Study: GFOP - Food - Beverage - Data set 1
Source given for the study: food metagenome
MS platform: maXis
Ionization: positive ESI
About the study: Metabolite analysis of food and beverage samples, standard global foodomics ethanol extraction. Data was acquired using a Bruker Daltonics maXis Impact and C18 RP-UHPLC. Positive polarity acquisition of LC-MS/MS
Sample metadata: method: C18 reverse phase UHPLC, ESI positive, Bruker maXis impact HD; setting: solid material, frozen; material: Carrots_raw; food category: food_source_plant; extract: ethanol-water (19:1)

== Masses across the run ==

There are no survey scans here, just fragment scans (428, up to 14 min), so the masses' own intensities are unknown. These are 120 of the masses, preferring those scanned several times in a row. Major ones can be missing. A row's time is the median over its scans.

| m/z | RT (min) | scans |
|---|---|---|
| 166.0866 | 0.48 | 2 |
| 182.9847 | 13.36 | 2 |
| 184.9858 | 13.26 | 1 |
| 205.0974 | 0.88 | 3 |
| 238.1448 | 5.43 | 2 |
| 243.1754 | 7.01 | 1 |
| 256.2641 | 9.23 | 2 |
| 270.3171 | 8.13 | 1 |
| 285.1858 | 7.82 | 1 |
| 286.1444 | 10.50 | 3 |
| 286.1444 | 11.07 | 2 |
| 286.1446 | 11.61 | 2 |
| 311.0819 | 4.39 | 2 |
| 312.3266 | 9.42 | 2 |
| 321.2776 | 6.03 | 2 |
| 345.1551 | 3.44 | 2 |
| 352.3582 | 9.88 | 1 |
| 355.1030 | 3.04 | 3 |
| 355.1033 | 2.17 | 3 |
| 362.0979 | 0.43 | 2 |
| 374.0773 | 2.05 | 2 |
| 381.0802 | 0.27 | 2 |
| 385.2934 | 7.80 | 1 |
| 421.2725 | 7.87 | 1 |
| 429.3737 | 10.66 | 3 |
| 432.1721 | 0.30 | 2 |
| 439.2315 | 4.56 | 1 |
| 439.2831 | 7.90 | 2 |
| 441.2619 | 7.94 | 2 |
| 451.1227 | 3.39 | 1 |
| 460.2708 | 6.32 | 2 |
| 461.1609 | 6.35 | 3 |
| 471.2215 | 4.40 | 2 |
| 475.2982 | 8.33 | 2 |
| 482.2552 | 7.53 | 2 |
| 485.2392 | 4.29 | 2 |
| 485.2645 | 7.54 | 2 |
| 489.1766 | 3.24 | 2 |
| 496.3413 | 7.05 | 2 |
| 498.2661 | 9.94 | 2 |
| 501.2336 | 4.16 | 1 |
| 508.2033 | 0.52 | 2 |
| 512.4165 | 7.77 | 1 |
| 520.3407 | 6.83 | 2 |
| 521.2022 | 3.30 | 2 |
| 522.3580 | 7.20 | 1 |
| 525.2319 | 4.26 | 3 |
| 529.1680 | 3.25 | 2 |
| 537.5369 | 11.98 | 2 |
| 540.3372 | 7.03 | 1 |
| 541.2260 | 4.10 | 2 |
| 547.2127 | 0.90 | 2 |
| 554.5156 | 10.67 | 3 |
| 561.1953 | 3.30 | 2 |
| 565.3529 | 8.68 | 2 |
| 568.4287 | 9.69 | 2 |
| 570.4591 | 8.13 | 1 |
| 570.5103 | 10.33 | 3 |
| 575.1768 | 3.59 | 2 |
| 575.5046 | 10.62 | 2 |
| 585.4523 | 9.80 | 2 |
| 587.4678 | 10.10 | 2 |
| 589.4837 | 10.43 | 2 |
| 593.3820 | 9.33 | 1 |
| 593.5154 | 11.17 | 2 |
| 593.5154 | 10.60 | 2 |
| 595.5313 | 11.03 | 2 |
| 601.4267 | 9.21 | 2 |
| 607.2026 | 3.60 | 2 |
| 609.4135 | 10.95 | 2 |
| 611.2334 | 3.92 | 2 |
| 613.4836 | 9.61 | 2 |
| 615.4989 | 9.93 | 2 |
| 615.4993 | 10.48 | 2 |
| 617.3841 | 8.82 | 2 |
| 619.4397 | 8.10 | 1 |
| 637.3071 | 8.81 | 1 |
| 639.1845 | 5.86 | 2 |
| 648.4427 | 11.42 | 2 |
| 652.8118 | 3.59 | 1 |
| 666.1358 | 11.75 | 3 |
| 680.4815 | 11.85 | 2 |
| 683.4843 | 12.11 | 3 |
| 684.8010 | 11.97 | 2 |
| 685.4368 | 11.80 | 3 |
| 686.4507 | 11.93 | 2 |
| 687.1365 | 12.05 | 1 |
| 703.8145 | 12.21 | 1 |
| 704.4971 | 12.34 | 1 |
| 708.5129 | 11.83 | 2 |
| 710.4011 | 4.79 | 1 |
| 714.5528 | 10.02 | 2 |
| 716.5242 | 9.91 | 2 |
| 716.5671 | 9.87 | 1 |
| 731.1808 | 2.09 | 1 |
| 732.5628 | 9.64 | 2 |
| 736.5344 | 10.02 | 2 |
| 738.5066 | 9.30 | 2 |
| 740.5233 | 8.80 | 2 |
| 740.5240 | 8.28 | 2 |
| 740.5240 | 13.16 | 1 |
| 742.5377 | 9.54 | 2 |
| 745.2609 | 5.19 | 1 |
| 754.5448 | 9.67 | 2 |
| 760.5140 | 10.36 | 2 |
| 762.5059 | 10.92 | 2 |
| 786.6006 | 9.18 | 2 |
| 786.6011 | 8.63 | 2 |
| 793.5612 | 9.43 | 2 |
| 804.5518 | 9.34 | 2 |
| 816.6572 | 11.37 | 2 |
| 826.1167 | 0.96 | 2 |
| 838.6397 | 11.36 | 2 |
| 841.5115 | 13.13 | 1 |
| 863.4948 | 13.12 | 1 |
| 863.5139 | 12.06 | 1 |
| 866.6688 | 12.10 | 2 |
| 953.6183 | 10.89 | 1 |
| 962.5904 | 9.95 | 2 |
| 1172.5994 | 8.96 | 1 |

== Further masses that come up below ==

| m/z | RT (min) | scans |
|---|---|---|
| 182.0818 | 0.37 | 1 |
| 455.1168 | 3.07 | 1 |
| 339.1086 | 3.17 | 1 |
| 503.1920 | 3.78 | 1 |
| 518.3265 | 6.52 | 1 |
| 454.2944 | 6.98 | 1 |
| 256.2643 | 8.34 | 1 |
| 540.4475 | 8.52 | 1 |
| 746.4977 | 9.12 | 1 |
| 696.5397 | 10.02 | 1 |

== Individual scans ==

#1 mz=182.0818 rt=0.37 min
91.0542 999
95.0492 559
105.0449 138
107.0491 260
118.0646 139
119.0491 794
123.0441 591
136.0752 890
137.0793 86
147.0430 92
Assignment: Tyrosine, C9H11NO3, [M+H]+, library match (level 2). SMILES NC(Cc1ccc(O)cc1)C(=O)O Regioisomers cannot be ruled out by MS2.
Peaks:
- 91.0542 C7H7+ benzyl/tropylium
- 95.0492 C6H7O+ loss of C3H5NO2
- 107.0491 C7H7O+ hydroxybenzyl
- 118.0646 C8H8N+ loss of CH2O2 + H2O
- 119.0491 C8H7O+ loss of CH5NO2
- 123.0441 C7H7O2+ loss of C2H5NO
- 136.0752 C8H10NO+ tyrosine immonium

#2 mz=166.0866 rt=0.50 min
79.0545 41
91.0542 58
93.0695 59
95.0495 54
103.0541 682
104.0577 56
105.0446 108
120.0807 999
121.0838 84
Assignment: Neutral formula C9H11NO2 ([M+H]+); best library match Phenylalanine, SMILES NC(Cc1ccccc1)C(=O)O. (Carboxylic acids and derivatives).
Peaks:
- 79.0545 C6H7+ loss of C3H5NO2
- 91.0542 C7H7+ benzyl/tropylium
- 93.0695 C7H9+ loss of C2H3NO2
- 95.0495 C6H7O+ loss of C3H5NO
- 103.0541 C8H7+ loss of CH5NO2
- 120.0807 C8H10N+ phenylalanine immonium

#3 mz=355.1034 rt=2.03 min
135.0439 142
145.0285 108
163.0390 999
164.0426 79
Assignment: Putatively Chlorogenic Acid (C16H18O9, [M+H]+): O=C(C=Cc1ccc(O)c(O)c1)OC1CC(O)(C(=O)O)CC(O)C1O The isomer Cryptochlorogenic acid (O=C(C=Cc1ccc(O)c(O)c1)OC1C(O)CC(O)(C(=O)O)CC1O) fits about as well.
Peaks:
- 135.0439 C8H7O2+
- 145.0285 C9H5O2+
- 163.0390 C9H7O3+

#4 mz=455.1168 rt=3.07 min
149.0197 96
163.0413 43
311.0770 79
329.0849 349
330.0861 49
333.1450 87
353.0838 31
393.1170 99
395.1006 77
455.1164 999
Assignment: [M+Na]+ of C18H24O12; a weak lead is Licoagroside B, Cc1occc(=O)c1OC1OC(COC(=O)CC(C)(O)CC(=O)O)C(O)C(O)C1O or something close to it. A better scan would help confirm this.
Peaks:
- 311.0770 C14H15O8+
- 329.0849 C12H18NaO9+
- 353.0838 C14H18NaO9+
- 393.1170 C17H22NaO9+ loss of CH2O3
- 455.1164 precursor

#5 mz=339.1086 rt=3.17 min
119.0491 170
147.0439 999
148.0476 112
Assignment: [M+H]+ of C16H18O8; a weak lead is 4-P-Coumaroylquinic acid, O=C(C=Cc1ccc(O)cc1)OC1C(O)CC(O)(C(=O)O)CC1O or something close to it.
Peaks:
- 119.0491 C8H7O+
- 147.0439 C9H7O2+

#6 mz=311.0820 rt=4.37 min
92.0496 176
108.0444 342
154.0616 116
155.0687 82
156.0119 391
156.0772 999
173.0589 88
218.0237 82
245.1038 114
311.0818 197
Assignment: Likely Sulfadimethoxine, COc1cc(NS(=O)(=O)c2ccc(N)cc2)nc(OC)n1 (C12H14N4O4S, [M+H]+).
Structure candidates for C12H14N4O4S [M+H]+, most likely first:
- Sulfadimethoxine, COc1cc(NS(=O)(=O)c2ccc(N)cc2)nc(OC)n1 0.79
- sulphamoprine, COc1cc(OC)nc(NS(=O)(=O)c2ccc(N)cc2)n1 0.09
- Sulfadoxine, COc1ncnc(NS(=O)(=O)c2ccc(N)cc2)c1OC 0.05
- none of these 0.07
Peaks:
- 92.0496 C6H6N+
- 108.0444 C6H6NO+
- 154.0616 C6H8N3O2+
- 156.0119 C6H6NO2S+
- 156.0772 C6H10N3O2+
- 218.0237 C6H8N3O4S+ loss of C6H7N
- 245.1038 C12H13N4O2+ loss of H2O2S
- 311.0818 precursor

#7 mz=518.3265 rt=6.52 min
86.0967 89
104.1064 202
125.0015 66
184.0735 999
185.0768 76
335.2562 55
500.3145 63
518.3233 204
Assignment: [M+H]+ of LPC 18:3, C26H48NO7P (rule-based lipid annotation). The chain is known only by its carbons and double bonds.
Peaks:
- 86.0967 C5H12N+
- 104.1064 C5H14NO+
- 184.0735 C5H15NO4P+
- 500.3145 C26H47NO6P+ loss of H2O
- 518.3233 precursor

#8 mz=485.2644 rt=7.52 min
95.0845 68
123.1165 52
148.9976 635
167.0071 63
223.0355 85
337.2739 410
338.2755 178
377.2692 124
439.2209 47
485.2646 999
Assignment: [M+Na]+ of C23H43O7P; a weak lead is CCCCCC=CCC=CCCCCCCCC(=O)OCC(O)COP(=O)(O)OCC or something close to it.
Structure candidates for C23H43O7P [M+Na]+, most likely first:
- CCCCCC=CCC=CCCCCCCCC(=O)OCC(O)COP(=O)(O)OCC 0.35
- CCCCCC=CCC=CCCCCCCCC(=O)OCC(O)COP(=O)(OC)OC (in silico) 0.07
- none of these 0.58
Peaks:
- 95.0845 C7H11+
- 123.1165 C9H15+
- 148.9976 C2H7NaO4P+
- 167.0071 C2H9NaO5P+
- 337.2739 C21H37O3+
- 377.2692 C23H37O4+
- 439.2209 C21H37NaO6P+ loss of C2H6O
- 485.2646 precursor

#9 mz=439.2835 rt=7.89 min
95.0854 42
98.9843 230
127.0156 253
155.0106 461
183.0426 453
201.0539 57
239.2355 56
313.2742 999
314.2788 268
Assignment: [M+H]+ of C21H43O7P; a weak lead is CCCCCCCCCCCCCCCC(=O)OCC(O)COP(=O)(O)OCC or something close to it. Likely class: Glycerophospholipids.
Peaks:
- 95.0854 C7H11+
- 98.9843 H4O4P+
- 127.0156 C2H8O4P+
- 155.0106 C3H8O5P+
- 183.0426 C5H12O5P+
- 313.2742 C19H37O3+

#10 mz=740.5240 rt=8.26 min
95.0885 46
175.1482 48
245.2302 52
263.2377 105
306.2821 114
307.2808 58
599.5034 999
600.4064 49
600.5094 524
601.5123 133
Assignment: Level 3: PE 36:4 | C41H74NO8P | [M+H]+. Sum composition; the individual chains are not resolved.
Peaks:
- 175.1482 C13H19+
- 263.2377 C18H31O+
- 599.5034 C39H67O4+
- 600.5094 C35H71NO4P+

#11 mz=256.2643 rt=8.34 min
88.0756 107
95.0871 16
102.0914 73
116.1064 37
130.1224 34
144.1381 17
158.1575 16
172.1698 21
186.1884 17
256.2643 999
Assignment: Likely Palmitamide, CCCCCCCCCCCCCCCC(N)=O or a close isomer (C16H33NO, [M+H]+). Likely class: Fatty Acyls.
Peaks:
- 88.0756 C4H10NO+
- 102.0914 C5H12NO+
- 116.1064 C6H14NO+
- 130.1224 C7H16NO+
- 144.1381 C8H18NO+
- 172.1698 C10H22NO+ loss of C6H12
- 256.2643 precursor

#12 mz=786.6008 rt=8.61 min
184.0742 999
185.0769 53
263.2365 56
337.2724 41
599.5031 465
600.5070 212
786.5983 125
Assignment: [M+H]+ of PC 36:2, C44H84NO8P (rule-based lipid annotation). Sum composition; the individual chains are not resolved.
Peaks:
- 184.0742 C5H15NO4P+
- 263.2365 C18H31O+
- 337.2724 C21H37O3+
- 786.5983 precursor

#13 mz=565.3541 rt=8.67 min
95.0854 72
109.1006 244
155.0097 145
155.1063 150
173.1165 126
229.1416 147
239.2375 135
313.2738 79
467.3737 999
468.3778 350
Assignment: Probably PA 25:1;O, C28H53O9P, as [M+H]+.
Peaks:
- 95.0854 C7H11+
- 109.1006 C8H13+
- 155.0097 C3H8O5P+
- 155.1063 C9H15O2+
- 173.1165 C9H17O3+
- 239.2375 C16H31O+
- 313.2738 C19H37O3+
- 467.3737 C28H51O5+ loss of H3PO4

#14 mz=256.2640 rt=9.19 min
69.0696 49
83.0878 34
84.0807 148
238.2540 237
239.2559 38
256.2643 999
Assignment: Tentatively the lipid SPB 16:1;O (C16H33NO, [M+H]+).
Peaks:
- 69.0696 C5H9+
- 84.0807 C5H10N+
- 238.2540 C16H32N+ loss of H2O
- 256.2643 precursor

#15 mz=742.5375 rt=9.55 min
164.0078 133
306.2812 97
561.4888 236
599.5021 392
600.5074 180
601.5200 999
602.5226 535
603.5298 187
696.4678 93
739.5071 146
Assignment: PE 36:3, C41H76NO8P, [M+H]+; phosphatidylethanolamine by its class-specific fragments. Sum composition; the individual chains are not resolved.
Peaks:
- 561.4888 C36H65O4+
- 599.5021 C39H67O4+
- 601.5200 C39H69O4+

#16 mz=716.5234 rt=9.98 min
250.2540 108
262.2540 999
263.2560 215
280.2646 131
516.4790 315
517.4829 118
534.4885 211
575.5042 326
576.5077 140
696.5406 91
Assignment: Lipid: PE 34:2 (C39H74NO8P, [M+H]+). Only the total of carbons and double bonds is known.
Peaks:
- 250.2540 C17H32N+
- 262.2540 C18H32N+
- 280.2646 C18H34NO+
- 516.4790 C34H62NO2+
- 534.4885 C34H64NO3+
- 575.5042 C37H67O4+

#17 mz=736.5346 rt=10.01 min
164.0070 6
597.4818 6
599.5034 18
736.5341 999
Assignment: Probably HexCer 34:2;O3, C40H75NO9, as [M+Na]+. Another ion of the same compound would help confirm this.
Peaks:
- 164.0070 C6H5NaO4+•
- 736.5341 precursor

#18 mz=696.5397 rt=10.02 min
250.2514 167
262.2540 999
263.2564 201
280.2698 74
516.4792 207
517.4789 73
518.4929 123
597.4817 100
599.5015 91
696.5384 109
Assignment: Probably HexCer 34:3;O2, C40H73NO8, as [M+H]+. A better scan would help confirm this.
Peaks:
- 262.2540 C18H32N+
- 516.4792 C34H62NO2+
- 517.4789 C38H61+
- 518.4929 C34H64NO2+
- 599.5015 C39H67O4+
- 696.5384 precursor

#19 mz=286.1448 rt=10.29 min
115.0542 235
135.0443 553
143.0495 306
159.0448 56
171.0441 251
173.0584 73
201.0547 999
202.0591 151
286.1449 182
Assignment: [M+H]+, C17H19NO3, C1CCN(C(=O)C=CC=Cc2ccc3c(c2)OCO3)CC1, Piperine [level 2] Isomers are not excluded. Belongs to Alkaloids and derivatives.
Peaks:
- 115.0542 C9H7+
- 135.0443 C8H7O2+
- 143.0495 C10H7O+
- 159.0448 C10H7O2+
- 171.0441 C11H7O2+
- 201.0547 C12H9O3+ loss of C5H11N
- 286.1449 precursor

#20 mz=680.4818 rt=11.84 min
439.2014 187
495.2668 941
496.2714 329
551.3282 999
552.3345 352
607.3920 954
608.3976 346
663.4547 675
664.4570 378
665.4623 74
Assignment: Likely Tris(2,4-di-tert-butylphenyl)phosphate, CC(C)(C)c1ccc(OP(=O)(Oc2ccc(C(C)(C)C)cc2C(C)(C)C)Oc2ccc(C(C)(C)C)cc2C(C)(C)C)c(C(C)(C)C)c1 (C42H63O4P, [M+NH4]+). Likely class: Organic phosphoric acids and derivatives.
Structure candidates for C42H63O4P [M+NH4]+, most likely first:
- Tris(2,4-di-tert-butylphenyl)phosphate, CC(C)(C)c1ccc(OP(=O)(Oc2ccc(C(C)(C)C)cc2C(C)(C)C)Oc2ccc(C(C)(C)C)cc2C(C)(C)C)c(C(C)(C)C)c1 0.80
- none of these 0.20
Peaks:
- 439.2014 C26H32O4P+
- 495.2668 C30H40O4P+
- 551.3282 C34H48O4P+
- 607.3920 C38H56O4P+ loss of C4H11N
- 663.4547 C42H64O4P+ loss of NH3

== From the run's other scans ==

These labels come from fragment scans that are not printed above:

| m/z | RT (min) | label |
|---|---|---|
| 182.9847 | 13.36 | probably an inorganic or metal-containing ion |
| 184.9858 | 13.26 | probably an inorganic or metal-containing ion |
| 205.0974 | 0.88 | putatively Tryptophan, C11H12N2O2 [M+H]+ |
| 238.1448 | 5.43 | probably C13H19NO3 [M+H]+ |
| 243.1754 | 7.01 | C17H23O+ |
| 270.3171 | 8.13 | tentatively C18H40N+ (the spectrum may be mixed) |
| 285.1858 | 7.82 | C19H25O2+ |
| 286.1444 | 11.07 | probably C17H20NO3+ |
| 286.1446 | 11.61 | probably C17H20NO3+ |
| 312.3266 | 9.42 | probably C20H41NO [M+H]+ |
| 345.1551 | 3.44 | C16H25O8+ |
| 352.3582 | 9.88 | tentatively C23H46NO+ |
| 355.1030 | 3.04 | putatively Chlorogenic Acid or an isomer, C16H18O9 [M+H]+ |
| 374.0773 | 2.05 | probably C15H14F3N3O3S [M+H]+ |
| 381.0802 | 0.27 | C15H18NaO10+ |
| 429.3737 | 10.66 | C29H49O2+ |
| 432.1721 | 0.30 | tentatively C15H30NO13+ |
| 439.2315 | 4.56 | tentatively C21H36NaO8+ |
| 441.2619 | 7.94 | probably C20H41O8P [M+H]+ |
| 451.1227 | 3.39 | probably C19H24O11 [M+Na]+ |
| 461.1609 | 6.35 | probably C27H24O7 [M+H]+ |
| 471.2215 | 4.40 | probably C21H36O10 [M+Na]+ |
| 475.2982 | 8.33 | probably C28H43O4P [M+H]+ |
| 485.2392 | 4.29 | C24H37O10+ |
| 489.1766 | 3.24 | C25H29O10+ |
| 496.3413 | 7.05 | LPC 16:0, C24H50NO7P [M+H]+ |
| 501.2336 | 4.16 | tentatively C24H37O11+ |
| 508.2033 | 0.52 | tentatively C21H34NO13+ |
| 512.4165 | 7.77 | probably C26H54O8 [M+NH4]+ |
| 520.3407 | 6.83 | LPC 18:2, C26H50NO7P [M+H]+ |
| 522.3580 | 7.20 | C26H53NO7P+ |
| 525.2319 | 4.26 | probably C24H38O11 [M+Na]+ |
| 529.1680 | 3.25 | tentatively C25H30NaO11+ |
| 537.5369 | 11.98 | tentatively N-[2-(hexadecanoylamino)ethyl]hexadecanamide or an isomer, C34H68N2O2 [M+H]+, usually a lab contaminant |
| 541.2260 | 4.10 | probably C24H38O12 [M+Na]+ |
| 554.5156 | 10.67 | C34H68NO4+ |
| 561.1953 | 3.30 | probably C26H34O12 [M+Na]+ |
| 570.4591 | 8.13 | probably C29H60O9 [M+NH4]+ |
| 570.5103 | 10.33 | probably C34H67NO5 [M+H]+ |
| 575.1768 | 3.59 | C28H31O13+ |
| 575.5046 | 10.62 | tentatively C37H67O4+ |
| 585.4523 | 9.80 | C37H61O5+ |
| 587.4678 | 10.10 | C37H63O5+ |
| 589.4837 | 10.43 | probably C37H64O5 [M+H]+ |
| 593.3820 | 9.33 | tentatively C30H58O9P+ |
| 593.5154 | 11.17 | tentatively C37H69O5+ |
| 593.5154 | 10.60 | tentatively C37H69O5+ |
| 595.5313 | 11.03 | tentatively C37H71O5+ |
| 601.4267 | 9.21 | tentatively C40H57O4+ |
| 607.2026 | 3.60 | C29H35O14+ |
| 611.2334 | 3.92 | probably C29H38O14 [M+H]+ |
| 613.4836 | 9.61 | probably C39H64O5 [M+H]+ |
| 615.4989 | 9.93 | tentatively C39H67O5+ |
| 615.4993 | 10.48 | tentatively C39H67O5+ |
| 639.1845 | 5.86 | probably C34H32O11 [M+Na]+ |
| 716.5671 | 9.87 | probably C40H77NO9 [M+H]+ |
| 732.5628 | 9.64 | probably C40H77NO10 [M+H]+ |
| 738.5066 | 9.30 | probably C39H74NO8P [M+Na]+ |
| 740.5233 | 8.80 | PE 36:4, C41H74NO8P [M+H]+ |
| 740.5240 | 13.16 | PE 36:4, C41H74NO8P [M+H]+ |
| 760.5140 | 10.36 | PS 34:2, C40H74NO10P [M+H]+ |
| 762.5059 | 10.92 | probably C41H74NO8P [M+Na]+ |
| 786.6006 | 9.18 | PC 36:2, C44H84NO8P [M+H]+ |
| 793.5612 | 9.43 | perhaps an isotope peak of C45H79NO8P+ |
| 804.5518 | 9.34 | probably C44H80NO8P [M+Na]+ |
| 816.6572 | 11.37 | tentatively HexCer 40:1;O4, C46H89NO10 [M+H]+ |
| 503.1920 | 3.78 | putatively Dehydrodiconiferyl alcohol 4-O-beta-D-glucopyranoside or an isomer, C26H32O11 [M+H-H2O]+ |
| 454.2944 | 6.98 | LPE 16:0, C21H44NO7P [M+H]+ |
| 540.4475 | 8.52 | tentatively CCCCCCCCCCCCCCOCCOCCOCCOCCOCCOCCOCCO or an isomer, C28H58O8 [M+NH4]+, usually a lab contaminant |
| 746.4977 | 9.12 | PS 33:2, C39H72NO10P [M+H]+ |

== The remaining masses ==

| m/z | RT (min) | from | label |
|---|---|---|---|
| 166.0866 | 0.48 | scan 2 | putatively Phenylalanine, C9H11NO2 [M+H]+ |
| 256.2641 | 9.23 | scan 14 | tentatively SPB 16:1;O, C16H33NO [M+H]+ |
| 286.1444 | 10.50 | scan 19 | putatively Piperine, C17H19NO3 [M+H]+ |
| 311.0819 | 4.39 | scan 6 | likely Sulfadimethoxine, C12H14N4O4S [M+H]+, often an added standard |
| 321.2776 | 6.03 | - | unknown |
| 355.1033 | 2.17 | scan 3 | putatively Chlorogenic Acid or an isomer, C16H18O9 [M+H]+ |
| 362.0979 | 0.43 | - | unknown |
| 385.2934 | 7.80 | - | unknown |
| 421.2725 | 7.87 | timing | probably [M+H-H2O]+ of the molecule that gives 439.2831 (tentatively CCCCCCCCCCCCCCCC(=O)OCC(O)COP(=O)(O)OCC or an isomer) |
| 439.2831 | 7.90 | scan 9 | tentatively CCCCCCCCCCCCCCCC(=O)OCC(O)COP(=O)(O)OCC or an isomer, C21H43O7P [M+H]+ |
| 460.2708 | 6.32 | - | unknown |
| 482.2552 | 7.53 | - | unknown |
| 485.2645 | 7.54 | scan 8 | tentatively CCCCCC=CCC=CCCCCCCCC(=O)OCC(O)COP(=O)(O)OCC or an isomer, C23H43O7P [M+Na]+ |
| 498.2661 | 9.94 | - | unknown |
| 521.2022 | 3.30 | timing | probably [M+H-H2O]+ of the molecule that gives 561.1953 (C26H34O12) |
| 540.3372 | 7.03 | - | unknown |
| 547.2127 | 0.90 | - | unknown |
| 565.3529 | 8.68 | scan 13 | likely PA 25:1;O, C28H53O9P [M+H]+ |
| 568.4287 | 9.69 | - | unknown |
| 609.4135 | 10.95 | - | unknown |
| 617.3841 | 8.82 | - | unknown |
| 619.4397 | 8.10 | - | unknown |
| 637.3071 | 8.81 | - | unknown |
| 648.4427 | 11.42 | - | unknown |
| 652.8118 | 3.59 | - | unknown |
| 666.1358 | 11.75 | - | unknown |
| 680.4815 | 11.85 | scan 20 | likely Tris(2,4-di-tert-butylphenyl)phosphate, C42H63O4P [M+NH4]+, usually a lab contaminant |
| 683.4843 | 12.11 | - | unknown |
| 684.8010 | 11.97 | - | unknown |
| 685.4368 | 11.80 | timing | probably [M+Na]+ of the molecule that gives 680.4815 (likely Tris(2,4-di-tert-butylphenyl)phosphate), usually a lab contaminant |
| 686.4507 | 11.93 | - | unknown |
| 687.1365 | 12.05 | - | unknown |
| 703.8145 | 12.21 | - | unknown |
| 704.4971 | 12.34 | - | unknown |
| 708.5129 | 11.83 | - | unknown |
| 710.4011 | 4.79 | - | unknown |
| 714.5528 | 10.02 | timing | probably [M+H]+ of the molecule that gives 736.5344 (likely HexCer 34:2;O3) |
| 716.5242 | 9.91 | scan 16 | PE 34:2, C39H74NO8P [M+H]+ |
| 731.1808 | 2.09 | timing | probably [2M+Na]+ of the molecule that gives 355.1033 (putatively Chlorogenic Acid or an isomer) |
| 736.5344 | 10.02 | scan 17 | likely HexCer 34:2;O3, C40H75NO9 [M+Na]+ |
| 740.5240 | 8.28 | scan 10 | PE 36:4, C41H74NO8P [M+H]+ |
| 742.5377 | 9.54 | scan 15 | PE 36:3, C41H76NO8P [M+H]+ |
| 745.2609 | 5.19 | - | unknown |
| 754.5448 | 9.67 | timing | probably [M+Na]+ of the molecule that gives 732.5628 (C40H77NO10) |
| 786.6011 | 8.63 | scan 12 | PC 36:2, C44H84NO8P [M+H]+ |
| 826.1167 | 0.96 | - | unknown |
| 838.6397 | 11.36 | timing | probably [M+Na]+ of the molecule that gives 816.6572 (tentatively HexCer 40:1;O4) |
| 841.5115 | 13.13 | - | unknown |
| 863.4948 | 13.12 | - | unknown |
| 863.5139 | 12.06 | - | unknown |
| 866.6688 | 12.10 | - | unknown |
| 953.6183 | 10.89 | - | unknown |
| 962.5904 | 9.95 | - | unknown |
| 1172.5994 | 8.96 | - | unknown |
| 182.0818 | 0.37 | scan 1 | putatively Tyrosine, C9H11NO3 [M+H]+ |
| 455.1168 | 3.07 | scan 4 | tentatively Licoagroside B or an isomer, C18H24O12 [M+Na]+ |
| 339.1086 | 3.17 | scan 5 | tentatively 4-P-Coumaroylquinic acid or an isomer, C16H18O8 [M+H]+ |
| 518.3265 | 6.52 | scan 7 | LPC 18:3, C26H48NO7P [M+H]+ |
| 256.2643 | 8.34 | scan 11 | likely Palmitamide or an isomer, C16H33NO [M+H]+, usually a lab contaminant |
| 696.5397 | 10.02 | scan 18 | likely HexCer 34:3;O2, C40H73NO8 [M+H]+ |

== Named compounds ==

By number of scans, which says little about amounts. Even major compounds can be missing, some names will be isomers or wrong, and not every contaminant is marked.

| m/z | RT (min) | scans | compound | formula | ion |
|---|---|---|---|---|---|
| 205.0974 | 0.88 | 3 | putatively Tryptophan | C11H12N2O2 | [M+H]+ |
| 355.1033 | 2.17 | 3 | putatively Chlorogenic Acid or an isomer | C16H18O9 | [M+H]+ |
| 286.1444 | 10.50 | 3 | putatively Piperine | C17H19NO3 | [M+H]+ |
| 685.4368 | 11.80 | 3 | likely Tris(2,4-di-tert-butylphenyl)phosphate, usually a lab contaminant | C42H63O4P | probably [M+Na]+ |
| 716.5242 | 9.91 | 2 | PE 34:2 | C39H74NO8P | [M+H]+ |
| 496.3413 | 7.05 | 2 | LPC 16:0 | C24H50NO7P | [M+H]+ |
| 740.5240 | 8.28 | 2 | PE 36:4 | C41H74NO8P | [M+H]+ |
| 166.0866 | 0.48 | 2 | putatively Phenylalanine | C9H11NO2 | [M+H]+ |
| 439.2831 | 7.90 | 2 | tentatively CCCCCCCCCCCCCCCC(=O)OCC(O)COP(=O)(O)OCC or an isomer | C21H43O7P | [M+H]+ |
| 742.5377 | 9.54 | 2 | PE 36:3 | C41H76NO8P | [M+H]+ |
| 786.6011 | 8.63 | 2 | PC 36:2 | C44H84NO8P | [M+H]+ |
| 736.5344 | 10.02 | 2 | likely HexCer 34:2;O3 | C40H75NO9 | [M+Na]+ |
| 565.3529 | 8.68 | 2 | likely PA 25:1;O | C28H53O9P | [M+H]+ |
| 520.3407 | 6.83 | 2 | LPC 18:2 | C26H50NO7P | [M+H]+ |
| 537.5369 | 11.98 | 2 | tentatively N-[2-(hexadecanoylamino)ethyl]hexadecanamide or an isomer, usually a lab contaminant | C34H68N2O2 | [M+H]+ |
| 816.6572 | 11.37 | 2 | tentatively HexCer 40:1;O4 | C46H89NO10 | [M+H]+ |
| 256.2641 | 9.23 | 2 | tentatively SPB 16:1;O | C16H33NO | [M+H]+ |
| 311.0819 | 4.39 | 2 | likely Sulfadimethoxine, often an added standard | C12H14N4O4S | [M+H]+ |
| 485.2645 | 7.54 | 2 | tentatively CCCCCC=CCC=CCCCCCCCC(=O)OCC(O)COP(=O)(O)OCC or an isomer | C23H43O7P | [M+Na]+ |
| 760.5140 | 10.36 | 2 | PS 34:2 | C40H74NO10P | [M+H]+ |
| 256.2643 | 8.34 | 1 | likely Palmitamide or an isomer, usually a lab contaminant | C16H33NO | [M+H]+ |
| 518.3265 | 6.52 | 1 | LPC 18:3 | C26H48NO7P | [M+H]+ |
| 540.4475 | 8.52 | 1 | tentatively CCCCCCCCCCCCCCOCCOCCOCCOCCOCCOCCOCCO or an isomer, usually a lab contaminant | C28H58O8 | [M+NH4]+ |
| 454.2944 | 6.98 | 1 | LPE 16:0 | C21H44NO7P | [M+H]+ |
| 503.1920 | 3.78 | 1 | putatively Dehydrodiconiferyl alcohol 4-O-beta-D-glucopyranoside or an isomer | C26H32O11 | [M+H-H2O]+ |
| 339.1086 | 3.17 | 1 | tentatively 4-P-Coumaroylquinic acid or an isomer | C16H18O8 | [M+H]+ |
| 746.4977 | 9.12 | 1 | PS 33:2 | C39H72NO10P | [M+H]+ |
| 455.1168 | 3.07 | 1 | tentatively Licoagroside B or an isomer | C18H24O12 | [M+Na]+ |
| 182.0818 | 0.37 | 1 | putatively Tyrosine | C9H11NO3 | [M+H]+ |
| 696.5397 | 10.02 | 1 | likely HexCer 34:3;O2 | C40H73NO8 | [M+H]+ |